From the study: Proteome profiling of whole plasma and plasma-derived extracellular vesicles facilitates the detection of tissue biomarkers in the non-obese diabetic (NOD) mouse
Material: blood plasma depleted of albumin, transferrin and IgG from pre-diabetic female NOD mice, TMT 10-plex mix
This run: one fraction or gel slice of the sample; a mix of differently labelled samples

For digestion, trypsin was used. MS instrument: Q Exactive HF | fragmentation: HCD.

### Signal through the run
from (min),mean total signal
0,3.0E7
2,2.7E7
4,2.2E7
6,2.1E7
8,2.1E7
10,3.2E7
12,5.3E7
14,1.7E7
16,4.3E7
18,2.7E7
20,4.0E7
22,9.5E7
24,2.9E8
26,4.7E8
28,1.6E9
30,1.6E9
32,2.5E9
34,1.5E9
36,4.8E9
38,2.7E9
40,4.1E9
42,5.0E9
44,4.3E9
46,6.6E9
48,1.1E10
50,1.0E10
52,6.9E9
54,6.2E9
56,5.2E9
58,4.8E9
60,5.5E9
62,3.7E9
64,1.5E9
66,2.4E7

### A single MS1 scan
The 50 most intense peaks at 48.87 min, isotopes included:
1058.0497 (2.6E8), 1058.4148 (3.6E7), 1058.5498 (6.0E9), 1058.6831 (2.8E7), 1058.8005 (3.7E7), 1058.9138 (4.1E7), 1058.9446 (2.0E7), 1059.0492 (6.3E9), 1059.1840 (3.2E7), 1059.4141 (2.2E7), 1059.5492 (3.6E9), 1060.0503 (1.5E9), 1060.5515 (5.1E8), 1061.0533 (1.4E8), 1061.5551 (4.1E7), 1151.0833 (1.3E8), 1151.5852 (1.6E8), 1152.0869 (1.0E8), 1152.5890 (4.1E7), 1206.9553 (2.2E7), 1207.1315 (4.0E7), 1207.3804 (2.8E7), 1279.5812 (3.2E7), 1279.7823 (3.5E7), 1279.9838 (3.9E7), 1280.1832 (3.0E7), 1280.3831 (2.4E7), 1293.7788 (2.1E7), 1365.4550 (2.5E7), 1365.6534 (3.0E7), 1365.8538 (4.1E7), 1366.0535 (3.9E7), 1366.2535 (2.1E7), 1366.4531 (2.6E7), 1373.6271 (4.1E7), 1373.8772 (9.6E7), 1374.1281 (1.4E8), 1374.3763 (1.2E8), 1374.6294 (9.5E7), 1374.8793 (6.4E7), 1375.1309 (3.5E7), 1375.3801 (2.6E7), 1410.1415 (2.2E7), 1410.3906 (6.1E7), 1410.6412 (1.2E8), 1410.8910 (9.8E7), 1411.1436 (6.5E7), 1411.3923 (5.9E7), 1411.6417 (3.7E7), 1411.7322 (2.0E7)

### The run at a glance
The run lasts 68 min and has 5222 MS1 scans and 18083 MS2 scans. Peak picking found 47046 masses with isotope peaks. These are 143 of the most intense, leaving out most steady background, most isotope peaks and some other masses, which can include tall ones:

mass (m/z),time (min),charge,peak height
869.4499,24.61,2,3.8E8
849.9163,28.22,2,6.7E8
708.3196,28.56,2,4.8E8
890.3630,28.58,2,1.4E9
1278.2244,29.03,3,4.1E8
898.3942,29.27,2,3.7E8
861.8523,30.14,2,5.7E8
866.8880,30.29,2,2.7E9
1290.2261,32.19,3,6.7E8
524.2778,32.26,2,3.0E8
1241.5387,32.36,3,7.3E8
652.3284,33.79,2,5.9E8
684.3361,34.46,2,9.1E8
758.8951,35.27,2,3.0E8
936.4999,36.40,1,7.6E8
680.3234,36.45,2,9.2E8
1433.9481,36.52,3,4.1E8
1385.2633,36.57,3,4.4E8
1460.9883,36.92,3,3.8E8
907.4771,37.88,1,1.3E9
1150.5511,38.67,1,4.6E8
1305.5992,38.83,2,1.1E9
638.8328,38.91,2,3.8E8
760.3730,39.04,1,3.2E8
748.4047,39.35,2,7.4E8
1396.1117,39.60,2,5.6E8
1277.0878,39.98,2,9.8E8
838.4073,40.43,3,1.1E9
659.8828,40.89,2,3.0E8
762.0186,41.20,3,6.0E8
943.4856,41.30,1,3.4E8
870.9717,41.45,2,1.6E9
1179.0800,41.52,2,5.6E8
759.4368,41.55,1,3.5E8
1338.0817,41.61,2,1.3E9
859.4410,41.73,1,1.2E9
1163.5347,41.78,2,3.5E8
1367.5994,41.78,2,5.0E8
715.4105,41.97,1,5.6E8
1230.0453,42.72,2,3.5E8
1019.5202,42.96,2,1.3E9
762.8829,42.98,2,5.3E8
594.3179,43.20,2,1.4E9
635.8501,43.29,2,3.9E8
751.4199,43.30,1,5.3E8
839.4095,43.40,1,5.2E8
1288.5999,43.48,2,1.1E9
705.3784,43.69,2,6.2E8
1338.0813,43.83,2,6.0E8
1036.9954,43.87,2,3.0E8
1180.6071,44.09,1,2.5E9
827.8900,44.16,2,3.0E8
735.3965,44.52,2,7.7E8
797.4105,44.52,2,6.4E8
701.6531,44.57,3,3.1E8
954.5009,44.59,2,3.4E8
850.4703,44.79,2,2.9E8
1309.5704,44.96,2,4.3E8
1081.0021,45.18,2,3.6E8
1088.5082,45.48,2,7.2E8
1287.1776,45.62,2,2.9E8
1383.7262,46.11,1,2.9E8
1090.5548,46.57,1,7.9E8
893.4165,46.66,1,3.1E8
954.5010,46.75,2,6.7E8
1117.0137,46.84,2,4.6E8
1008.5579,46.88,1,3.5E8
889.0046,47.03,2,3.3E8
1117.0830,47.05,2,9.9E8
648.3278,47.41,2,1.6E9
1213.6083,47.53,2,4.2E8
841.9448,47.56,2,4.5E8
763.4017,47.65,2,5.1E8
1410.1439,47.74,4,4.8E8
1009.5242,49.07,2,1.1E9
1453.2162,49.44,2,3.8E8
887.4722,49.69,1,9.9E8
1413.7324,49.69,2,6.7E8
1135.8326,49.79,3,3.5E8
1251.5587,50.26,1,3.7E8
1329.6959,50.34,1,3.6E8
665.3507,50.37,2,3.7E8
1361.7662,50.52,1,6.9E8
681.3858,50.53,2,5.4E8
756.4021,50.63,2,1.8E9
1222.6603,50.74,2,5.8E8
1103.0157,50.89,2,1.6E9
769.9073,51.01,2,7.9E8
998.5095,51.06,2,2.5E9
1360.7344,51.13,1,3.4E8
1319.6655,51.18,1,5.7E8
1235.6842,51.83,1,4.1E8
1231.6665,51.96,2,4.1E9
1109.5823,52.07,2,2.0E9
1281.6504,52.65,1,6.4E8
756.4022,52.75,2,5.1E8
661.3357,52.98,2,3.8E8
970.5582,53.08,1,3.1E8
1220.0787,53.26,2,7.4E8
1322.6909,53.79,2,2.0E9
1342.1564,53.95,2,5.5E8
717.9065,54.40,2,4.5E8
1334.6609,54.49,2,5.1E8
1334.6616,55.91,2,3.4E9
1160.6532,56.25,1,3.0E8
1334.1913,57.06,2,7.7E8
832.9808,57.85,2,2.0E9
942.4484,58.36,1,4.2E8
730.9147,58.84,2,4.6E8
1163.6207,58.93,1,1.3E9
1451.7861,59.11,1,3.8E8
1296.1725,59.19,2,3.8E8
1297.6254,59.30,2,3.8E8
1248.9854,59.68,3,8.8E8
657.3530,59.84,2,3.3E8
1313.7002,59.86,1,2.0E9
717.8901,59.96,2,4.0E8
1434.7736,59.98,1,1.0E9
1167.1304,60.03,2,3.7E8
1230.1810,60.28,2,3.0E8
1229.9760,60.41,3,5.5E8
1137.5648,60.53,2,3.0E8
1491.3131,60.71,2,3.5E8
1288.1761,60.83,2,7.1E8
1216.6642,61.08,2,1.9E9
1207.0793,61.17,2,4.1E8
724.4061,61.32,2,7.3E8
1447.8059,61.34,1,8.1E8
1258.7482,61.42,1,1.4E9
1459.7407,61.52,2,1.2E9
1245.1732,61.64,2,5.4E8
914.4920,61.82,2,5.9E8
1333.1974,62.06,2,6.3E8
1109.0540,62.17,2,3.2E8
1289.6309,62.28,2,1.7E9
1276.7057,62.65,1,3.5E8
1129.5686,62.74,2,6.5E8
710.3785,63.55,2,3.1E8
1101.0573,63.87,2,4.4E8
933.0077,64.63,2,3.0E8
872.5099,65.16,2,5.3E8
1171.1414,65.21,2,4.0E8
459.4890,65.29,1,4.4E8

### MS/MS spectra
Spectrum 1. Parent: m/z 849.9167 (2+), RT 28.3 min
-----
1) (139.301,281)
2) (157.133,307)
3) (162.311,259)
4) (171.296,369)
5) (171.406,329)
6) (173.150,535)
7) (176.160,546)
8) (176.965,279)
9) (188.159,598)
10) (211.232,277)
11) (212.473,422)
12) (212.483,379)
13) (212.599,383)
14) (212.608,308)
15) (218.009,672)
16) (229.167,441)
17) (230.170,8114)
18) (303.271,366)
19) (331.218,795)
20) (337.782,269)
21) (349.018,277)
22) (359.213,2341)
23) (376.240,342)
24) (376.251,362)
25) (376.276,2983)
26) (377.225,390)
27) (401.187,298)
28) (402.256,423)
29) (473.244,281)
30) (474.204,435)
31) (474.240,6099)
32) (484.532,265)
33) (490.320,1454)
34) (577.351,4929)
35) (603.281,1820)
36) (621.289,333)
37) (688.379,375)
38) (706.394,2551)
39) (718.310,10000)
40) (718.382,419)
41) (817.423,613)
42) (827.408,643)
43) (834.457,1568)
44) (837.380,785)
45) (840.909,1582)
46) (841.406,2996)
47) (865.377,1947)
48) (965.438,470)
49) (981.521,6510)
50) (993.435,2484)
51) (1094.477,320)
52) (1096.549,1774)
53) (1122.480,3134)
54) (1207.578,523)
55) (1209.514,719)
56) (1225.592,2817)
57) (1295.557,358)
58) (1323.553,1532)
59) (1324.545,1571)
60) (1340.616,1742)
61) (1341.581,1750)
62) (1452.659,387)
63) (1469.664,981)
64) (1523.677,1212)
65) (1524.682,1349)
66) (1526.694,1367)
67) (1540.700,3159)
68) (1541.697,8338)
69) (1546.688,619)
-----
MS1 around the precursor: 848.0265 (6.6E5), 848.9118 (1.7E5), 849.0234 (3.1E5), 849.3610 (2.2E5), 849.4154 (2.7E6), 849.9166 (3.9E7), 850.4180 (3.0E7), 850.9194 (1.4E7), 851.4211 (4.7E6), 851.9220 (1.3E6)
Fragment assignments: 376.276 (y(1) +K(+229.16)); 490.320 (y(2) +N); 577.351 (y(3) +S); 706.394 (y(4) +E); 834.457 (y(5) +Q); 981.521 (y(6) +F); 1096.549 (y(7) +D); 1225.592 (y(8) +E); 1340.616 (y(9) +D); 359.213 (b(1) +(+229.16)-E); 474.240 (b(2) +D); 603.281 (b(3) +E); 718.310 (b(4) +D); 865.377 (b(5) +F); 993.435 (b(6) +Q); 1122.480 (b(7) +E); 1209.514 (b(8) +S); 1323.553 (b(9) +N); 688.379 (y(4)-18); 817.423 (y(5)-17); 1207.578 (y(8)-18); 331.218 (a(1)); 837.380 (a(5)); 965.438 (a(6)); 1295.557 (a(9)); 840.909 (parent-18^2+); 841.406 (parent-17^2+); 230.170 (cleaved tag)
Best match: (+229.16)-EDEDFQESNK(+229.16)
Probability correct: 99%
From: Ceruloplasmin (Cp, Q61147)

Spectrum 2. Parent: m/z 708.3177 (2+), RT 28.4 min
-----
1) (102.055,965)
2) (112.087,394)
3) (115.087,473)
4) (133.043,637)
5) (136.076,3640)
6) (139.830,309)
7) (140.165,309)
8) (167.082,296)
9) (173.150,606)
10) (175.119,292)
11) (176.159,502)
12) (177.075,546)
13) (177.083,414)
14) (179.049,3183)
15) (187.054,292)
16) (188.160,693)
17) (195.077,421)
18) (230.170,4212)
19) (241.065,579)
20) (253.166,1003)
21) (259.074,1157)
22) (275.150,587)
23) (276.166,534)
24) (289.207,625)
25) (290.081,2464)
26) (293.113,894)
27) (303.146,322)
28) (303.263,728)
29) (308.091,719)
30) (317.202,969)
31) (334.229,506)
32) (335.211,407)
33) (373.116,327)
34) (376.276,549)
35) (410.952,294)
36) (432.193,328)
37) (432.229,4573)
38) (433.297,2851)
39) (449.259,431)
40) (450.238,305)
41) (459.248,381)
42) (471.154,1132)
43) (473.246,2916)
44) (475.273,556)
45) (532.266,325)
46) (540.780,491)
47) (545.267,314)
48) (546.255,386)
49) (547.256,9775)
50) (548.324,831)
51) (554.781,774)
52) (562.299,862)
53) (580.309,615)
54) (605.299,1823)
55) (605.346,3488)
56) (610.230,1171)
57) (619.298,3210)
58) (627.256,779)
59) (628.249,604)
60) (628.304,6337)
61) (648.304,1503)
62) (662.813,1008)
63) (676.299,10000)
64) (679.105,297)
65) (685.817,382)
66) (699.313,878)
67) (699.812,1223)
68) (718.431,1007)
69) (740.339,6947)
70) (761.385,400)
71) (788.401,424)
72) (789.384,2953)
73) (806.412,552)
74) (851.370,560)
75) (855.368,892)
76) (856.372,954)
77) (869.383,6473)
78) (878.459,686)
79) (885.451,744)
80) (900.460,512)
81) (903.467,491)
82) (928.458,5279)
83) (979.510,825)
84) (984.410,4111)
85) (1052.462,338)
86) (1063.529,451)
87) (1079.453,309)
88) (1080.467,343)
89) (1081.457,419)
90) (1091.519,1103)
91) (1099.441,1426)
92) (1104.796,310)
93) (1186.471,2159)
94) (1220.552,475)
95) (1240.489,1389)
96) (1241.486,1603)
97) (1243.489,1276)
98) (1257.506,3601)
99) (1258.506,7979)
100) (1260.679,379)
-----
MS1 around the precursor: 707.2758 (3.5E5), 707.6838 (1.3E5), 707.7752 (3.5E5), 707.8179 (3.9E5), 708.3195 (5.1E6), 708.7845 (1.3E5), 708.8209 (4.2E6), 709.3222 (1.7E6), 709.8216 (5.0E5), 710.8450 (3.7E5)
Fragment assignments: 179.049 (y(1) +C(+57.02)); 308.091 (y(2) +E); 471.154 (y(3) +Y); 627.256 (y(4) +R); 740.339 (y(5) +I); 869.383 (y(6) +E); 984.410 (y(7) +D); 1099.441 (y(8) +D); 317.202 (b(1) +(+229.16)-S); 432.229 (b(2) +D); 547.256 (b(3) +D); 676.299 (b(4) +E); 789.384 (b(5) +I); 473.246 (b(6)^2+ +R); 554.781 (b(7)^2+ +Y); 619.298 (b(8)^2+ +E); 290.081 (y(2)-18); 610.230 (y(4)-17); 851.370 (y(6)-18); 928.458 (b(6)-17); 1091.519 (b(7)-17); 1220.552 (b(8)-17); 289.207 (a(1)); 648.304 (a(4)); 761.385 (a(5)); 699.313 (parent-18^2+); 699.812 (parent-17^2+); 293.113 (int YE); 562.299 (int EIRY); 102.055 (immonium E); 112.087 (immonium R-17); 133.043 (immonium C(cam)); 136.076 (immonium Y); 230.170 (cleaved tag)
Best match: (+229.16)-SDDEIRYEC(+57.02)
Probability correct: 99%
From: Complement factor H (Cfh, P06909)

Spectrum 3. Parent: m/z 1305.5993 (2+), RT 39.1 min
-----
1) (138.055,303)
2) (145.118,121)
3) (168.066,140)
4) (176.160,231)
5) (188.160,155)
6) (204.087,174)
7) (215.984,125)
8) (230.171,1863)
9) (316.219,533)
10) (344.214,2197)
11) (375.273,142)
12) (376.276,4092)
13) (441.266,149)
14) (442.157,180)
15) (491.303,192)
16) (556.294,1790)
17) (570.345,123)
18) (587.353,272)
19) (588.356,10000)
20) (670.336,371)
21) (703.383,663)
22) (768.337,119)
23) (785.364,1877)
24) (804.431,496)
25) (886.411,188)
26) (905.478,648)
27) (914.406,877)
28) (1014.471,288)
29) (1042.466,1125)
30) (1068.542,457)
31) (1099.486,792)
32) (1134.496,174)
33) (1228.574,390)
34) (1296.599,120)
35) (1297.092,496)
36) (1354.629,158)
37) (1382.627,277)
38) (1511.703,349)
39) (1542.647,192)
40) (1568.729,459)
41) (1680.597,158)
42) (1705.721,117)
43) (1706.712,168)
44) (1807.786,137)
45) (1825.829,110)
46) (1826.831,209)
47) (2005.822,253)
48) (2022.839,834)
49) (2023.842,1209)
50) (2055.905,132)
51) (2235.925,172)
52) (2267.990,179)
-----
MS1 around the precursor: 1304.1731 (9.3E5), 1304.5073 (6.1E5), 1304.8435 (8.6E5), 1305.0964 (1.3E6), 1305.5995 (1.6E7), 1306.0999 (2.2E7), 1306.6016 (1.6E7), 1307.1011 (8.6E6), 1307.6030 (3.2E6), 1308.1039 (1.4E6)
Fragment assignments: 376.276 (y(1) +K(+229.16)); 491.303 (y(2) +D); 588.356 (y(3) +P); 703.383 (y(4) +D); 804.431 (y(5) +T); 905.478 (y(6) +T); 1068.542 (y(7) +Y); 1228.574 (y(8) +C(+57.02)); 1511.703 (y(10) +PW); 1568.729 (y(11) +G); 1825.829 (y(13) +EQ); 344.214 (b(1) +(+229.16)-N); 441.266 (b(2) +P); 556.294 (b(3) +D); 670.336 (b(4) +N); 785.364 (b(5) +D); 914.406 (b(6) +E); 1042.466 (b(7) +Q); 1099.486 (b(8) +G); 1382.627 (b(10) +PW); 1542.647 (b(11) +C(+57.02)); 1705.721 (b(12) +Y); 2022.839 (b(15) +TTD); 570.345 (y(3)-18); 768.337 (b(5)-17); 2005.822 (b(15)-17); 316.219 (a(1)); 886.411 (a(6)); 1014.471 (a(7)); 1354.629 (a(10)); 1296.599 (parent-18^2+); 1297.092 (parent-17^2+); 442.157 (int PDND); 230.171 (cleaved tag); 1706.712 (b(12) M+1); 1826.831 (y(13) M+1); 2023.842 (b(15) M+1)
Best match: (+229.16)-NPDNDEQGPWC(+57.02)YTTDPDK(+229.16)
Probability correct: 99%
From: Plasminogen (Plg, P20918)

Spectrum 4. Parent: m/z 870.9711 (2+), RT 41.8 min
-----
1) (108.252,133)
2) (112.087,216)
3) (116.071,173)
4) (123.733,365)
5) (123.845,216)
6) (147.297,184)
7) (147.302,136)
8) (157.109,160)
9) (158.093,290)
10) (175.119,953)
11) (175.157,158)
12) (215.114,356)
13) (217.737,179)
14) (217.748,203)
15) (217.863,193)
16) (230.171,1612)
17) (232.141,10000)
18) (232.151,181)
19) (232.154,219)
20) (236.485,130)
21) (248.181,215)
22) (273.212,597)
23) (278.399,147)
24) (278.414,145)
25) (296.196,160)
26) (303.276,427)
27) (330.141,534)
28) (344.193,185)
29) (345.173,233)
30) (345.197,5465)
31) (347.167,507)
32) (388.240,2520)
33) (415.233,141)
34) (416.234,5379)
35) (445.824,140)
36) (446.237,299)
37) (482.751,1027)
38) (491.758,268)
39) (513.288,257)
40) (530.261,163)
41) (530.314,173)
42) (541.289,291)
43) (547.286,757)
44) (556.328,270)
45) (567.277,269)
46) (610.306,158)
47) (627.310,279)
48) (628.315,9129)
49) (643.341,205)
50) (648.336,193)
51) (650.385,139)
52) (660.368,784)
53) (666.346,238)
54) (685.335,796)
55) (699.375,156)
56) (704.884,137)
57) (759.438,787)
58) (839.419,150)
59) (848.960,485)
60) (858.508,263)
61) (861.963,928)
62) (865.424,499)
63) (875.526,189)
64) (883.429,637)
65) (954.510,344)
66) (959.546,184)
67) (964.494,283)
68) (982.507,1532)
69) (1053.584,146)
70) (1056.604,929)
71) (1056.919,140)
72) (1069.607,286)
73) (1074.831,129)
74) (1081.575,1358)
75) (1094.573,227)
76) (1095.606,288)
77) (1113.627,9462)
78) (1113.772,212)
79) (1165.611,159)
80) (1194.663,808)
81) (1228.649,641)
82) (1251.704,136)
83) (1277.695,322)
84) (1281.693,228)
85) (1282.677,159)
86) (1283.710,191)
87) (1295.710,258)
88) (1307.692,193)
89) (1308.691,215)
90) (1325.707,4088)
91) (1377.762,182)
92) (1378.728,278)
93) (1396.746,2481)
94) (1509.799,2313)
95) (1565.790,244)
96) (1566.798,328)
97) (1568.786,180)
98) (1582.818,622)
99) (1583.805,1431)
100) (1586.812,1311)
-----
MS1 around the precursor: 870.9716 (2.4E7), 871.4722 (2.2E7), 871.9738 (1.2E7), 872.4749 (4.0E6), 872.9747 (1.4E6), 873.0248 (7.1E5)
Fragment assignments: 175.119 (y(1) +R); 232.141 (y(2) +G); 347.167 (y(3) +D); 446.237 (y(4) +V); 547.286 (y(5) +T); 660.368 (y(6) +L); 759.438 (y(7) +V); 858.508 (y(8) +V); 959.546 (y(9) +T); 1056.604 (y(10) +P); 1113.627 (y(11) +G); 1228.649 (y(12) +D); 1325.707 (y(13) +P); 1396.746 (y(14) +A); 345.197 (b(1) +(+229.16)-D); 416.234 (b(2) +A); 513.288 (b(3) +P); 628.315 (b(4) +D); 685.335 (b(5) +G); 883.429 (b(7) +PT); 982.507 (b(8) +V); 1081.575 (b(9) +V); 1194.663 (b(10) +L); 1295.710 (b(11) +T); 1509.799 (b(13) +VD); 157.109 (y(1)-18); 158.093 (y(1)-17); 215.114 (y(2)-17); 330.141 (y(3)-17); 530.261 (y(5)-17); 643.341 (y(6)-17); 1307.692 (y(13)-18); 1308.691 (y(13)-17); 1378.728 (y(14)-18); 610.306 (b(4)-18); 865.424 (b(7)-18); 964.494 (b(8)-18); 1277.695 (b(11)-18); 388.240 (a(2)); 954.510 (a(8)); 1053.584 (a(9)); 861.963 (parent-18^2+); 567.277 (int PDGPTV); 112.087 (immonium R-17); 230.171 (cleaved tag)
Best match: (+229.16)-DAPDGPTVVLTVDGR
Probability correct: 99%
From: Coagulation factor XII (F12, Q80YC5)

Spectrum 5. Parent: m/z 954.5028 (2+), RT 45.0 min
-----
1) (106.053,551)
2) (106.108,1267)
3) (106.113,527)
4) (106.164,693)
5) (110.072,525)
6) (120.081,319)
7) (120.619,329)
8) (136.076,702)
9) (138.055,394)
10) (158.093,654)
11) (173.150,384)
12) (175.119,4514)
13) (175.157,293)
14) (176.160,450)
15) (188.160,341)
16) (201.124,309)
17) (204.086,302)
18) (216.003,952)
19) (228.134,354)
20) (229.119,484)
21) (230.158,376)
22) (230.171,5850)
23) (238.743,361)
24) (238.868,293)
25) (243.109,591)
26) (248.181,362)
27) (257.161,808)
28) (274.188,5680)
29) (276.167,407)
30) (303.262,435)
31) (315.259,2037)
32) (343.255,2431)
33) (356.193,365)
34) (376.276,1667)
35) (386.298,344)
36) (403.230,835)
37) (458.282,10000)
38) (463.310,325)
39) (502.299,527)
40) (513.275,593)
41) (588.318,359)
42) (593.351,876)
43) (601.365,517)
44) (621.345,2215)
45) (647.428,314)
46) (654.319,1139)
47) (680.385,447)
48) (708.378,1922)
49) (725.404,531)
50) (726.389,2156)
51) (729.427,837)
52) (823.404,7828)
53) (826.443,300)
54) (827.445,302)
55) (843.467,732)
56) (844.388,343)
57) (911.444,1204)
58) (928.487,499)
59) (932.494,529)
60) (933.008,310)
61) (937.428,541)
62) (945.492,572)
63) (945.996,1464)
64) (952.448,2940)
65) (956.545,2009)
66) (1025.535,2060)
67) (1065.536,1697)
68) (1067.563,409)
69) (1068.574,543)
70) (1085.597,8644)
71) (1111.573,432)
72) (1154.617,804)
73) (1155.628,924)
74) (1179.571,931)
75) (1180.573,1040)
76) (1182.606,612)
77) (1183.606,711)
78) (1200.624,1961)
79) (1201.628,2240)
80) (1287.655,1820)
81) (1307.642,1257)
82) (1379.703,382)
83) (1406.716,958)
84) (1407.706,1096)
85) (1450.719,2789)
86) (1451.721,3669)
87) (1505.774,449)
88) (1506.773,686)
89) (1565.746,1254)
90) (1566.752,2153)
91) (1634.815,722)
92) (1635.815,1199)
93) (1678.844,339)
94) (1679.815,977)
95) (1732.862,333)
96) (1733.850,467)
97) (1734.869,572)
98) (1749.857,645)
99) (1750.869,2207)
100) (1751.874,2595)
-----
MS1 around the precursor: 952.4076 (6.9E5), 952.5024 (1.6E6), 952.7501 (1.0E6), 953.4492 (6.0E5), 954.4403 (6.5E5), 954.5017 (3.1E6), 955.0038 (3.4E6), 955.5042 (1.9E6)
Fragment assignments: 175.119 (y(1) +R); 274.188 (y(2) +V); 403.230 (y(3) +E); 502.299 (y(4) +V); 601.365 (y(5) +V); 729.427 (y(6) +Q); 843.467 (y(7) +N); 956.545 (y(8) +I); 1085.597 (y(9) +E); 1200.624 (y(10) +D); 1287.655 (y(11) +S); 1450.719 (y(12) +Y); 1565.746 (y(13) +D); 343.255 (b(1) +(+229.16)-L); 458.282 (b(2) +D); 621.345 (b(3) +Y); 708.378 (b(4) +S); 823.404 (b(5) +D); 952.448 (b(6) +E); 1065.536 (b(7) +I); 1179.571 (b(8) +N); 1307.642 (b(9) +Q); 1505.774 (b(11) +VV); 1634.815 (b(12) +E); 158.093 (y(1)-17); 257.161 (y(2)-17); 826.443 (y(7)-17); 1068.574 (y(9)-17); 1182.606 (y(10)-18); 1183.606 (y(10)-17); 315.259 (a(1)); 593.351 (a(3)); 680.385 (a(4)); 945.492 (parent-18^2+); 945.996 (parent-17^2+); 201.124 (int VE-28); 228.134 (int IN); 229.119 (int VE); 243.109 (int NQ); 356.193 (int INQ); 136.076 (immonium Y); 230.171 (cleaved tag); 827.445 (y(7)-17 M+1); 1180.573 (b(8) M+1); 1201.628 (y(10) M+1); 1451.721 (y(12) M+1); 1506.773 (b(11) M+1); 1566.752 (y(13) M+1); 1635.815 (b(12) M+1)
Best match: (+229.16)-LDYSDEINQVVEVR
Probability correct: 99%
From: Pregnancy zone protein (Pzp, Q61838)

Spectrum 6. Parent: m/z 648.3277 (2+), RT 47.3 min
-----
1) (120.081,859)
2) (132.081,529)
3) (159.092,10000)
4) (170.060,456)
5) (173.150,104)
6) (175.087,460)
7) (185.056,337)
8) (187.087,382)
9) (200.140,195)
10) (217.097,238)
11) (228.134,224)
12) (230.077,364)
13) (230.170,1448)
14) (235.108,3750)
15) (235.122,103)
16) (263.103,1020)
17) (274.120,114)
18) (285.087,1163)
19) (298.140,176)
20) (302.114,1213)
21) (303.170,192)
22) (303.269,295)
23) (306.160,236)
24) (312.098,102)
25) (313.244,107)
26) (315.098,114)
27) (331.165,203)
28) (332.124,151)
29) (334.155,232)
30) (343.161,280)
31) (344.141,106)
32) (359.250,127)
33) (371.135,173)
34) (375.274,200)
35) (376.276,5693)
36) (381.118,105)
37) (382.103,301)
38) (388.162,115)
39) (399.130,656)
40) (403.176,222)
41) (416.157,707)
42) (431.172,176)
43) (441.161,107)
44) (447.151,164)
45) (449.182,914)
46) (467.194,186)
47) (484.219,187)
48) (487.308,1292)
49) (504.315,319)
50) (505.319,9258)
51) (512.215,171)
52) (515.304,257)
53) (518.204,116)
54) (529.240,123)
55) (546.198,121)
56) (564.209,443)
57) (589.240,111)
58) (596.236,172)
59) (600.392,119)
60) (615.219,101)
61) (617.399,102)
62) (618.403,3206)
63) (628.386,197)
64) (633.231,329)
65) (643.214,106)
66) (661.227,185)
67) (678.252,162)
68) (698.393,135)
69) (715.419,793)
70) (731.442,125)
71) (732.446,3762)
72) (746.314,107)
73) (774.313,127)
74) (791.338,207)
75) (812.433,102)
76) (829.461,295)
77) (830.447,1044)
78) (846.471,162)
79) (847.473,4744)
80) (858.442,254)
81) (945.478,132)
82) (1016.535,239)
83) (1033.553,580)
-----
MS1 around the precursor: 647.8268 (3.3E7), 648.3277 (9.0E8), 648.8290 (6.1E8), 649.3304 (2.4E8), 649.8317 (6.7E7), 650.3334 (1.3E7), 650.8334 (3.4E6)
Fragment assignments: 376.276 (y(1) +K(+229.16)); 505.319 (y(2) +E); 618.403 (y(3) +L); 732.446 (y(4) +N); 847.473 (y(5) +D); 1033.553 (y(6) +W); 263.103 (b(2) +DF); 449.182 (b(3) +W); 564.209 (b(4) +D); 678.252 (b(5) +N); 791.338 (b(6) +L); 359.250 (y(1)-17); 487.308 (y(2)-18); 600.392 (y(3)-18); 715.419 (y(4)-17); 829.461 (y(5)-18); 830.447 (y(5)-17); 1016.535 (y(6)-17); 431.172 (b(3)-18); 546.198 (b(4)-18); 661.227 (b(5)-17); 774.313 (b(6)-17); 235.108 (a(2)); 200.140 (int NL-28); 228.134 (int NL); 230.077 (int DN); 274.120 (int WD-28); 302.114 (int WD); 306.160 (int FW-28); 334.155 (int FW); 343.161 (int DNL); 416.157 (int WDN); 529.240 (int WDNL); 120.081 (immonium F); 159.092 (immonium W); 230.170 (cleaved tag)
Best match: DFWDNLEK(+229.16)
Probability correct: 99%
From: Apolipoprotein A-I (Apoa1, Q00623)

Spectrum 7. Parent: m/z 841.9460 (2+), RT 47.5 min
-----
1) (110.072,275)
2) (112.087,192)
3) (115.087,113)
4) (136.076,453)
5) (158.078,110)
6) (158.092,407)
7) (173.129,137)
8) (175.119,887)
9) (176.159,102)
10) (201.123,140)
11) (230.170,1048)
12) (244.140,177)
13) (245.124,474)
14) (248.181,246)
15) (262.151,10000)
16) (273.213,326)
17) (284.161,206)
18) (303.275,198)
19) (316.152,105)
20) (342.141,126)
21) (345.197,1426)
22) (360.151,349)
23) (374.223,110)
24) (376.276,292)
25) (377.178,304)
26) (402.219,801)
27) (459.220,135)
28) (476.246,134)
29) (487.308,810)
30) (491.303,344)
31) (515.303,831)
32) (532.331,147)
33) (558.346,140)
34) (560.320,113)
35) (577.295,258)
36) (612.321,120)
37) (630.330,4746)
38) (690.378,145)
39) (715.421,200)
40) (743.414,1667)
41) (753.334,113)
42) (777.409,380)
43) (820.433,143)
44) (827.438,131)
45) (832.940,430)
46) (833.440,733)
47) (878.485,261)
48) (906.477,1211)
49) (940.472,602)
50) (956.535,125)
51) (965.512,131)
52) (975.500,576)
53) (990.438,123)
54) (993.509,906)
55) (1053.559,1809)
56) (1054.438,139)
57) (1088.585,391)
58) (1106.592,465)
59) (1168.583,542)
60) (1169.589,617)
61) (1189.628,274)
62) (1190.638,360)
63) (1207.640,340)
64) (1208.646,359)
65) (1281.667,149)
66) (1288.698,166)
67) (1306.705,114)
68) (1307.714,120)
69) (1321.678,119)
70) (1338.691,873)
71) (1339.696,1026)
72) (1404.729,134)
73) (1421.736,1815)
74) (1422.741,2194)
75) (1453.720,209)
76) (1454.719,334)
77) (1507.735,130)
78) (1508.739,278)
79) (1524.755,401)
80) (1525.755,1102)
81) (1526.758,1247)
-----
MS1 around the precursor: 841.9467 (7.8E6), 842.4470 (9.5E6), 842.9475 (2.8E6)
Fragment assignments: 175.119 (y(1) +R); 262.151 (y(2) +S); 377.178 (y(3) +D); 476.246 (y(4) +V); 577.295 (y(5) +T); 690.378 (y(6) +L); 777.409 (y(7) +S); 940.472 (y(8) +Y); 1053.559 (y(9) +I); 1168.583 (y(10) +D); 1281.667 (y(11) +I); 1338.691 (y(12) +G); 345.197 (b(1) +(+229.16)-N(+0.98)); 402.219 (b(2) +G); 515.303 (b(3) +I); 630.330 (b(4) +D); 743.414 (b(5) +I); 906.477 (b(6) +Y); 993.509 (b(7) +S); 1106.592 (b(8) +L); 1207.640 (b(9) +T); 1306.705 (b(10) +V); 1421.736 (b(11) +D); 158.092 (y(1)-17); 244.140 (y(2)-18); 245.124 (y(2)-17); 360.151 (y(3)-17); 459.220 (y(4)-17); 612.321 (b(4)-18); 975.500 (b(7)-18); 1088.585 (b(8)-18); 1189.628 (b(9)-18); 1288.698 (b(10)-18); 374.223 (a(2)); 487.308 (a(3)); 715.421 (a(5)); 878.485 (a(6)); 965.512 (a(7)); 832.940 (parent-18^2+); 173.129 (int SL-28); 201.123 (int SL); 316.152 (int TVD); 112.087 (immonium R-17); 136.076 (immonium Y); 230.170 (cleaved tag); 833.440 (parent-18^2+ M+1); 1169.589 (y(10) M+1); 1190.638 (b(9)-18 M+1); 1208.646 (b(9) M+1); 1307.714 (b(10) M+1); 1339.696 (y(12) M+1); 1422.741 (b(11) M+1)
Best match: (+229.16)-N(+0.98)GIDIYSLTVDSR
Probability correct: 99%
From: Inter alpha-trypsin inhibitor, heavy chain 4 (Itih4, A6X935)

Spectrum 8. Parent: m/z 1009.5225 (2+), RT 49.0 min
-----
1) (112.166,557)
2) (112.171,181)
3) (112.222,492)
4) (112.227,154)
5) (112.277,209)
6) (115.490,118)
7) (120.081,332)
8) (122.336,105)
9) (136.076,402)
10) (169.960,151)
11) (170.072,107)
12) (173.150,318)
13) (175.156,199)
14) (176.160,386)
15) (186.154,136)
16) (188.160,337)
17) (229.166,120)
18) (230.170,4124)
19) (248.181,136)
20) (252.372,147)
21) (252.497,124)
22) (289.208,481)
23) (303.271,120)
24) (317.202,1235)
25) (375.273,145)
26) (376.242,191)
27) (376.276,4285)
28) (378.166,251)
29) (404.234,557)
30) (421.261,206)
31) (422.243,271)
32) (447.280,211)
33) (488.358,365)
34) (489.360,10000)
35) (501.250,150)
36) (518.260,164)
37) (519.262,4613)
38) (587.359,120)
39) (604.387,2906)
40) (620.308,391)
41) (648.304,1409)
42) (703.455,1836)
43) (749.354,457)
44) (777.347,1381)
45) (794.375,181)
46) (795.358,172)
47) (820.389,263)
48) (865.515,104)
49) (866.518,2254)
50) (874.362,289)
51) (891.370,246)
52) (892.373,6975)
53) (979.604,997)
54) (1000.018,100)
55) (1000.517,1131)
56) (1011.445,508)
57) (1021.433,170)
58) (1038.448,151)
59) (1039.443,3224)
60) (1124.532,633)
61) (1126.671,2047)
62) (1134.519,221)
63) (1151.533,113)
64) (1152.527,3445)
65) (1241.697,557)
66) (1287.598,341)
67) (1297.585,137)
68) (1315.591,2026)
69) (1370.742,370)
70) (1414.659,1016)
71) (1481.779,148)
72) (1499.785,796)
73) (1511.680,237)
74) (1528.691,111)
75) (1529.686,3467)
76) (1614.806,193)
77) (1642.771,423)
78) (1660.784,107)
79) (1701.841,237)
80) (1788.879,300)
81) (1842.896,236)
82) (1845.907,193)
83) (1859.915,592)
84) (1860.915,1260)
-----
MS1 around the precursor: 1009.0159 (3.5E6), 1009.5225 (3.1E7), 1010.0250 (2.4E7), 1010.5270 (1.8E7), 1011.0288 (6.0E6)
Fragment assignments: 376.276 (y(1) +K(+229.16)); 489.360 (y(2) +I); 604.387 (y(3) +D); 703.455 (y(4) +V); 866.518 (y(5) +Y); 979.604 (y(6) +L); 1126.671 (y(7) +F); 1241.697 (y(8) +D); 1370.742 (y(9) +E); 1499.785 (y(10) +E); 1614.806 (y(11) +D); 1701.841 (y(12) +S); 317.202 (b(1) +(+229.16)-S); 404.234 (b(2) +S); 519.262 (b(3) +D); 648.304 (b(4) +E); 777.347 (b(5) +E); 892.373 (b(6) +D); 1039.443 (b(7) +F); 1152.527 (b(8) +L); 1315.591 (b(9) +Y); 1414.659 (b(10) +V); 1529.686 (b(11) +D); 1642.771 (b(12) +I); 587.359 (y(3)-17); 1481.779 (y(10)-18); 501.250 (b(3)-18); 874.362 (b(6)-18); 1021.433 (b(7)-18); 1134.519 (b(8)-18); 1297.585 (b(9)-18); 1511.680 (b(11)-18); 289.208 (a(1)); 376.242 (a(2)); 620.308 (a(4)); 749.354 (a(5)); 1011.445 (a(7)); 1124.532 (a(8)); 1287.598 (a(9)); 1000.517 (parent-18^2+); 378.166 (int YVD); 120.081 (immonium F); 136.076 (immonium Y); 230.170 (cleaved tag)
Best match: (+229.16)-SSDEEDFLYVDIK(+229.16)
Probability correct: 99%
From: Murinoglobulin-1 (Mug1, P28665)

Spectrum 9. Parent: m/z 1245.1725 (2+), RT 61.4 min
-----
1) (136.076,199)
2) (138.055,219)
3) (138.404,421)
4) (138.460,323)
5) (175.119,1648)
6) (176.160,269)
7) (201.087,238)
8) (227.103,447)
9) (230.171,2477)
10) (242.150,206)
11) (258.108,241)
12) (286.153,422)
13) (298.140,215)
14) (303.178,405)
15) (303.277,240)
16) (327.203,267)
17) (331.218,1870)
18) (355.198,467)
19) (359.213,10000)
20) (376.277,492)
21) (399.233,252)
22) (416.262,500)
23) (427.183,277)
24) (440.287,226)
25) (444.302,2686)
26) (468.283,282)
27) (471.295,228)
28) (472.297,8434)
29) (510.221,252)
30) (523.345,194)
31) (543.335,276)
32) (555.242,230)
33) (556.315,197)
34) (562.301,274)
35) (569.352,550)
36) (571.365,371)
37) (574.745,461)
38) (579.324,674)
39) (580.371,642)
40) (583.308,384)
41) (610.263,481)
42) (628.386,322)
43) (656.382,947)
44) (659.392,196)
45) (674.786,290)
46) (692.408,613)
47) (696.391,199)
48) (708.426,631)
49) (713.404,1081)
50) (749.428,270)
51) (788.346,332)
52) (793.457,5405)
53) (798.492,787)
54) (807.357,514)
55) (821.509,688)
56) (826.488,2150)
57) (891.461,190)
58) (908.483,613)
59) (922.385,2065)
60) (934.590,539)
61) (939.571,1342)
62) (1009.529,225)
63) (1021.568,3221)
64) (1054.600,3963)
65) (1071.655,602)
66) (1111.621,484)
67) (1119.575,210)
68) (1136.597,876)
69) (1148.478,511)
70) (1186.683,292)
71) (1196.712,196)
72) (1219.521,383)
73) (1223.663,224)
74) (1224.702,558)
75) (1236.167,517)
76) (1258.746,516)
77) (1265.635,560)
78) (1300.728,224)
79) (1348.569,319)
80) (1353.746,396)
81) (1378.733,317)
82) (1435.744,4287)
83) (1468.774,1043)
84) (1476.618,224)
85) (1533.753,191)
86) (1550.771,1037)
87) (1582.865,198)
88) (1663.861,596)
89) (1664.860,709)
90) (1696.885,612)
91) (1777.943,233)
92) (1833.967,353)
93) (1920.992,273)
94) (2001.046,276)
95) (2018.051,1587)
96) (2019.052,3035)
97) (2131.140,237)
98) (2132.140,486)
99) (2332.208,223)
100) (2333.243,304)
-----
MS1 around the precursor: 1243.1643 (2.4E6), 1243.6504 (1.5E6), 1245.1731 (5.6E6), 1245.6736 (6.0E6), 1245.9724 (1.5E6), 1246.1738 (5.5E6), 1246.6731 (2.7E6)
Fragment assignments: 175.119 (y(1) +R); 303.178 (y(2) +Q); 416.262 (y(3) +L); 579.324 (y(4) +Y); 692.408 (y(5) +L); 793.457 (y(6) +T); 908.483 (y(7) +D); 1021.568 (y(8) +L); 1136.597 (y(9) +D); 1265.635 (y(10) +E); 1378.733 (y(11) +L); 1435.744 (y(12) +G); 1550.771 (y(13) +D); 1663.861 (y(14) +L); 1833.967 (y(16) +GL); 1920.992 (y(17) +S); 2018.051 (y(18) +P); 1009.529 (y(18)^2+); 2131.140 (y(19) +L); 359.213 (b(1) +(+229.16)-E); 472.297 (b(2) +L); 569.352 (b(3) +P); 656.382 (b(4) +S); 713.404 (b(5) +G); 826.488 (b(6) +L); 939.571 (b(7) +L); 1054.600 (b(8) +D); 1111.621 (b(9) +G); 1224.702 (b(10) +L); 1353.746 (b(11) +E); 1468.774 (b(12) +D); 1696.885 (b(14) +LD); 286.153 (y(2)-17); 399.233 (y(3)-17); 562.301 (y(4)-17); 891.461 (y(7)-17); 1119.575 (y(9)-17); 1533.753 (y(13)-17); 331.218 (a(1)); 444.302 (a(2)); 628.386 (a(4)); 798.492 (a(6)); 1196.712 (a(10)); 1236.167 (parent-18^2+); 242.150 (int LQ); 355.198 (int LPSG); 468.283 (int PSGLL); 583.308 (int PSGLLD); 136.076 (immonium Y); 230.171 (cleaved tag); 1664.860 (y(14) M+1); 2019.052 (y(18) M+1); 2132.140 (y(19) M+1)
Best match: (+229.16)-ELPSGLLDGLEDLDTLYLQR
Probability correct: 99%
From: Platelet glycoprotein Ib alpha chain (Gp1ba, O35930)

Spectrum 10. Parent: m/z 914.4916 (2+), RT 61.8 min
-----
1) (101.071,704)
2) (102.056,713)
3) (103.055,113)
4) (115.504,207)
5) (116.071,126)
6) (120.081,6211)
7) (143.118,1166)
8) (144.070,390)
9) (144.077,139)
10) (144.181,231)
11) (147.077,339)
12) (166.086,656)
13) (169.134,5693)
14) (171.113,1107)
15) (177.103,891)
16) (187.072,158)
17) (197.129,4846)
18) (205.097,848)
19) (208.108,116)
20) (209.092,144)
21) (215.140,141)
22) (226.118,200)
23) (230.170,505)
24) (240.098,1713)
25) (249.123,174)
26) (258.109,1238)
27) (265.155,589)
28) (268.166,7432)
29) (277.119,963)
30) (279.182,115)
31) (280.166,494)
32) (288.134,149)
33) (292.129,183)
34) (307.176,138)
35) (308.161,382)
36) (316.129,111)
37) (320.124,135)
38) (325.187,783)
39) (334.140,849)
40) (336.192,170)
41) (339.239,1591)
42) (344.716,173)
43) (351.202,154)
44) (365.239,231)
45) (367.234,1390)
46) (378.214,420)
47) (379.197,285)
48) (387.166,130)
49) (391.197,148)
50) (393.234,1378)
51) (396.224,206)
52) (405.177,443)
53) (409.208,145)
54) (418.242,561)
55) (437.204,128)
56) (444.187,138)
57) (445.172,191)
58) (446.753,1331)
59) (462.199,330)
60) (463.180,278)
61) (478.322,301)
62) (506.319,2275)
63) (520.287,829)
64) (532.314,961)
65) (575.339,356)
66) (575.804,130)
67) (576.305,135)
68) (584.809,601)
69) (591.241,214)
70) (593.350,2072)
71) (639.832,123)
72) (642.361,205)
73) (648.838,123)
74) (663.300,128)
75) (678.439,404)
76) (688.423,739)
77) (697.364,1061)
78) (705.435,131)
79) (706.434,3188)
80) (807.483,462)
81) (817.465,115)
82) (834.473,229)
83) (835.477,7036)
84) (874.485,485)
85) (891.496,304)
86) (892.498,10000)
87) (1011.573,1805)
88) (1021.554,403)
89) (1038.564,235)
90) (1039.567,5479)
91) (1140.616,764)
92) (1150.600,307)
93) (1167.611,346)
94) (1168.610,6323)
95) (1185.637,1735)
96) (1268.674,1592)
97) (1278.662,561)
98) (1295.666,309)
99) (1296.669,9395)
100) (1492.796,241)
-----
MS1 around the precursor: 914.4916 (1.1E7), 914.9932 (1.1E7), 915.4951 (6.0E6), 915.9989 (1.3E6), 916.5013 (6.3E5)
Fragment assignments: 166.086 (y(1) +F); 265.155 (y(2) +V); 336.192 (y(3) +A); 532.314 (y(5) +PV); 393.234 (b(1) +(+229.16)-Y); 506.319 (b(2) +I); 593.350 (b(3) +S); 706.434 (b(4) +L); 835.477 (b(5) +E); 892.498 (b(6) +G); 1039.567 (b(7) +F); 1168.610 (b(8) +E); 1296.669 (b(9) +Q); 1492.796 (b(11) +PV); 575.339 (b(3)-18); 688.423 (b(4)-18); 817.465 (b(5)-18); 874.485 (b(6)-18); 1021.554 (b(7)-18); 1150.600 (b(8)-18); 1278.662 (b(9)-18); 365.239 (a(1)); 478.322 (a(2)); 678.439 (a(4)); 807.483 (a(5)); 1011.573 (a(7)); 1140.616 (a(8)); 1268.674 (a(9)); 143.118 (int VA-28); 169.134 (int PV-28); 171.113 (int VA); 177.103 (int GF-28); 187.072 (int EG); 197.129 (int PV); 205.097 (int GF); 226.118 (int QP); 240.098 (int EQ-18); 249.123 (int FE-28); 258.109 (int EQ); 268.166 (int PVA); 277.119 (int FE); 316.129 (int EGF-18); 325.187 (int QPV); 334.140 (int EGF); 367.234 (int PVAV); 387.166 (int FEQ-18); 396.224 (int QPVA); 405.177 (int FEQ); 462.199 (int GFEQ); 463.180 (int EGFE); 101.071 (immonium Q); 102.056 (immonium E); 120.081 (immonium F); 230.170 (cleaved tag)
Best match: (+229.16)-YISLEGFEQPVAVF
Probability correct: 99%
From: Carboxylesterase 1C (Ces1c, P23953)

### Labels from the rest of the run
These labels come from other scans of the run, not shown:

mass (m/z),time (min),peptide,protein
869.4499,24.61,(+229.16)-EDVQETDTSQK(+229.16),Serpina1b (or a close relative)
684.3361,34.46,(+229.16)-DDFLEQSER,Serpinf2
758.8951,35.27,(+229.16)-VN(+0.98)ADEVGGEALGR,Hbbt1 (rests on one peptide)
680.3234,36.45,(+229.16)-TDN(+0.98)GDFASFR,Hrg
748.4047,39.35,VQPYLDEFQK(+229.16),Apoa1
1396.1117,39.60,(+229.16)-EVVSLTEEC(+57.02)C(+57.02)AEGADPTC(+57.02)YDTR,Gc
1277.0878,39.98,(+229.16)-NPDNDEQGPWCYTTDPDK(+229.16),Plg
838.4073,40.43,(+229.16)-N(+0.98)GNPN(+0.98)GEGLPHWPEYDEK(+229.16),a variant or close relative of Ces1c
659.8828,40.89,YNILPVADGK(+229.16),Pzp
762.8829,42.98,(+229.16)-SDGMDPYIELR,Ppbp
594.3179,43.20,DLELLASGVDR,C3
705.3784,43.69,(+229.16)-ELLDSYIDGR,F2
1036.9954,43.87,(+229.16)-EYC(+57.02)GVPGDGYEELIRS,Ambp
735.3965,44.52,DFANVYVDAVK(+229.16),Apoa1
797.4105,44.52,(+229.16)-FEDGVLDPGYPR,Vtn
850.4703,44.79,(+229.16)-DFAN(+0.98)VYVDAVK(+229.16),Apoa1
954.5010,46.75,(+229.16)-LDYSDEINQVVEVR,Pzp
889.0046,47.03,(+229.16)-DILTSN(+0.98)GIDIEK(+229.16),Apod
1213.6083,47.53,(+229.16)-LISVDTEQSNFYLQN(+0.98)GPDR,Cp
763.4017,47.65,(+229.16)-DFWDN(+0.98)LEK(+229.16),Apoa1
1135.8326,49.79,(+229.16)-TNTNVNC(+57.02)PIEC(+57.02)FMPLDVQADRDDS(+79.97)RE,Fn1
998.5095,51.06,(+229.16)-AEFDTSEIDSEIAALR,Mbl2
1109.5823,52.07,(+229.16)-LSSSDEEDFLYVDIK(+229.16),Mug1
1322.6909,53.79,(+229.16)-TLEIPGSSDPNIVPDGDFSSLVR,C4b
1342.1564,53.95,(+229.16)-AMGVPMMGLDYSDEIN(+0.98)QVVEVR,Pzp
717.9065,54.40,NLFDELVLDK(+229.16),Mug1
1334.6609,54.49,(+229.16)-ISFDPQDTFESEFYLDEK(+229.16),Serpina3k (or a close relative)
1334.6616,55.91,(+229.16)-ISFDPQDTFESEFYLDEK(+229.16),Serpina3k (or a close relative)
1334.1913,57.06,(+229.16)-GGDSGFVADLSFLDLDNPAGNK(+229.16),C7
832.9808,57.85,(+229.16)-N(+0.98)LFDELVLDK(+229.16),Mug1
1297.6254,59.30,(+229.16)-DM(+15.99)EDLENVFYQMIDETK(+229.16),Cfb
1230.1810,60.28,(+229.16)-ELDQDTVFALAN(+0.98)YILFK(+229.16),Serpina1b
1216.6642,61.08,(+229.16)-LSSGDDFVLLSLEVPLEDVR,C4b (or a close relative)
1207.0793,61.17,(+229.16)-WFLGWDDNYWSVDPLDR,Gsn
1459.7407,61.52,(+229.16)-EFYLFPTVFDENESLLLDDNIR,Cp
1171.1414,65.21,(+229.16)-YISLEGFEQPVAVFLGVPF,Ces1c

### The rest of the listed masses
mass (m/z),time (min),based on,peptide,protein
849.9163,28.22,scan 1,(+229.16)-EDEDFQESNK(+229.16),Cp
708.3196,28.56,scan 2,(+229.16)-SDDEIRYEC(+57.02),Cfh
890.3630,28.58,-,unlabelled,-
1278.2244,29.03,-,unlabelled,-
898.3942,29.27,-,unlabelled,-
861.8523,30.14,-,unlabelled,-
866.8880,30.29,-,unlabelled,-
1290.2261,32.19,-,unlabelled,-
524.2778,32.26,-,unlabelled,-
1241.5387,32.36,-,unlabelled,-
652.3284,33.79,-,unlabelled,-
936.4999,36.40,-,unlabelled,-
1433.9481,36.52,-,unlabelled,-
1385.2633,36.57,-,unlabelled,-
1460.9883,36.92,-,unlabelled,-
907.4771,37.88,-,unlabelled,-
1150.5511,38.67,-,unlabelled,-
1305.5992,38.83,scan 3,(+229.16)-NPDNDEQGPWC(+57.02)YTTDPDK(+229.16),Plg
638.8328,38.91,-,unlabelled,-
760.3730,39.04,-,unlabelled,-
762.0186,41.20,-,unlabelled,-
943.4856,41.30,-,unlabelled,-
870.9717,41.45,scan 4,(+229.16)-DAPDGPTVVLTVDGR,F12
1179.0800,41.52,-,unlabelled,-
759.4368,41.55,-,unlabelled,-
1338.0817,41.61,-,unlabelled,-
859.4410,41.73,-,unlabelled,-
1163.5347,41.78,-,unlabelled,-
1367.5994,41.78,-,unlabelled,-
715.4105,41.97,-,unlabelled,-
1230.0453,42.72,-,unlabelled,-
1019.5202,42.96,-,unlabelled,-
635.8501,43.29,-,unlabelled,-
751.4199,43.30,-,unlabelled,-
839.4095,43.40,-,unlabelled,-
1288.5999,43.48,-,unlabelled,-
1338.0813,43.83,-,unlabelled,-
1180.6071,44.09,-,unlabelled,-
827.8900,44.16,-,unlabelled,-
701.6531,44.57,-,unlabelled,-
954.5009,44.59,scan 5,(+229.16)-LDYSDEINQVVEVR,Pzp
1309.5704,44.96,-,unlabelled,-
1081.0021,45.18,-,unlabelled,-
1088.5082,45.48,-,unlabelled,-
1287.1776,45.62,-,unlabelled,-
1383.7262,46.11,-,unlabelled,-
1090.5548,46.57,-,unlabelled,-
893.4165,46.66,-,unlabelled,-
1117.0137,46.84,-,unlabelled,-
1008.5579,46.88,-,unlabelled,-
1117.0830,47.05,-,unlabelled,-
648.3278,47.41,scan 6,DFWDNLEK(+229.16),Apoa1
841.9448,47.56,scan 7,(+229.16)-N(+0.98)GIDIYSLTVDSR,Itih4
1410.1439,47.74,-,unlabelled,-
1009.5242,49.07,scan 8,(+229.16)-SSDEEDFLYVDIK(+229.16),Mug1
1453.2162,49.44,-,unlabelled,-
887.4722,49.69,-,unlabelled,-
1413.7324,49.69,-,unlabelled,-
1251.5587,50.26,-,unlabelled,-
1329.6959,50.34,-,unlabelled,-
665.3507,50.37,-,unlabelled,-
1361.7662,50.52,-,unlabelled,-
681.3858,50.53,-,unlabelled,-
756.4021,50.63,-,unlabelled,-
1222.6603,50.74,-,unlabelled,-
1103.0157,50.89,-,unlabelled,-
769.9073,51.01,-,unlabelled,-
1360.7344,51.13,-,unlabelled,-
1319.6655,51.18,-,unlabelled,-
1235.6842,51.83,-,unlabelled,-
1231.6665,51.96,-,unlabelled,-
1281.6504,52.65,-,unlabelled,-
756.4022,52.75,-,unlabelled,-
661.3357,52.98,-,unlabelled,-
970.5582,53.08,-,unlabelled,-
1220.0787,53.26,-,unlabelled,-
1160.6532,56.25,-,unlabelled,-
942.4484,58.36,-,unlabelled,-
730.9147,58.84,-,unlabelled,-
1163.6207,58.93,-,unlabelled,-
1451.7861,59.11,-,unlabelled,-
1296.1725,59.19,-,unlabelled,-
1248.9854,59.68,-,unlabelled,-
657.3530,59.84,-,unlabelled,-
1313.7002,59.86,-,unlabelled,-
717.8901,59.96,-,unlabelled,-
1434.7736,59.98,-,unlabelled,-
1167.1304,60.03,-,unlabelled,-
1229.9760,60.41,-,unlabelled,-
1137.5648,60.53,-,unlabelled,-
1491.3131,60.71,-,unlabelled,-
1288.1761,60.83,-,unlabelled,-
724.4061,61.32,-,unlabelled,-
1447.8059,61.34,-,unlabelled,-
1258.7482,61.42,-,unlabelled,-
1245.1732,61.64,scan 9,(+229.16)-ELPSGLLDGLEDLDTLYLQR,Gp1ba
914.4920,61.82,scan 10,(+229.16)-YISLEGFEQPVAVF,Ces1c
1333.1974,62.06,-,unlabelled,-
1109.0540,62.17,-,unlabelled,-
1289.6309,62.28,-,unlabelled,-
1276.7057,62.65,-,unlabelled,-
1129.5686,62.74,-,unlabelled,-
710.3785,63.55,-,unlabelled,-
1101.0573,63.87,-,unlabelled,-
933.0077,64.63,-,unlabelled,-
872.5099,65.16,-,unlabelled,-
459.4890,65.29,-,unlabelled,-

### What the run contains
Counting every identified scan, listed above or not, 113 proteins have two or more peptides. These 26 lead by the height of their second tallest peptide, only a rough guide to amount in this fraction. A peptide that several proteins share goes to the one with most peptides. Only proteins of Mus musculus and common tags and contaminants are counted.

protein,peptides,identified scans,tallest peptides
"Murinoglobulin-1 (Mug1, P28665)",42,117,2.0E9 2.0E9 1.1E9
"Complement C4-B (C4b, P01029)",16,35,2.0E9 1.9E9 2.9E8
"Complement C3 (C3, P01027)",42,114,6.0E9 1.4E9 4.2E8
"Histidine-rich glycoprotein (Hrg, Q9ESB3)",6,19,2.4E9 9.2E8 2.4E7
"Apolipoprotein A-I (Apoa1, Q00623)",19,84,1.6E9 7.7E8 7.4E8
"Ceruloplasmin (Cp, Q61147)",35,65,1.2E9 6.7E8 4.2E8
"Carboxylesterase 1C (Ces1c, P23953)",21,49,1.1E9 5.9E8 4.0E8
"Pregnancy zone protein (Pzp, Q61838)",41,103,6.7E8 5.5E8 3.0E8
"Inter alpha-trypsin inhibitor, heavy chain 4 (Itih4, A6X935)",11,32,1.3E9 4.5E8 4.6E7
"Alpha-1-antitrypsin 1-2 (Serpina1b, P22599)",15,369,1.7E9 3.8E8 3.0E8
"Fibronectin (Fn1, P11276)",21,31,7.8E8 3.5E8 2.5E7
"Vitamin D-binding protein (Gc, P21614)",16,41,5.6E8 2.6E8 9.2E7
"Gelsolin (Gsn, P13020)",15,19,4.1E8 2.6E8 1.4E8
"Plasminogen (Plg, P20918)",16,40,1.1E9 2.5E8 1.4E8
"Serine protease inhibitor A3K (Serpina3k, P07759)",23,77,3.4E9 2.4E8 1.5E8
"Protein AMBP (Ambp, Q07456)",4,13,3.0E8 2.1E8 9.7E7
"Complement factor H (Cfh, P06909)",16,22,4.8E8 1.5E8 8.9E7
"Inter-alpha-trypsin inhibitor heavy chain H1 (Itih1, Q61702)",11,15,2.1E8 1.5E8 1.9E7
"Clusterin (Clu, Q06890)",7,11,2.2E8 1.0E8 9.2E6
"Antithrombin-III (Serpinc1, P32261)",12,22,2.9E8 9.7E7 1.4E7
"Kininogen-1 (Kng1, O08677)",14,34,1.1E8 9.5E7 6.5E7
"Leukemia inhibitory factor receptor (Lifr, P42703)",9,10,1.9E8 8.7E7 2.0E7
"Serum paraoxonase/arylesterase 1 (Pon1, P52430)",5,10,1.6E8 8.7E7 1.7E7
"Inter-alpha-trypsin inhibitor heavy chain H2 (Itih2, Q61703)",11,13,1.1E8 8.6E7 1.1E7
"Retinol-binding protein 4 (Rbp4, Q00724)",6,12,9.1E7 5.9E7 7.0E6
"Complement factor I (Cfi, Q61129)",8,15,7.1E7 5.7E7 1.7E7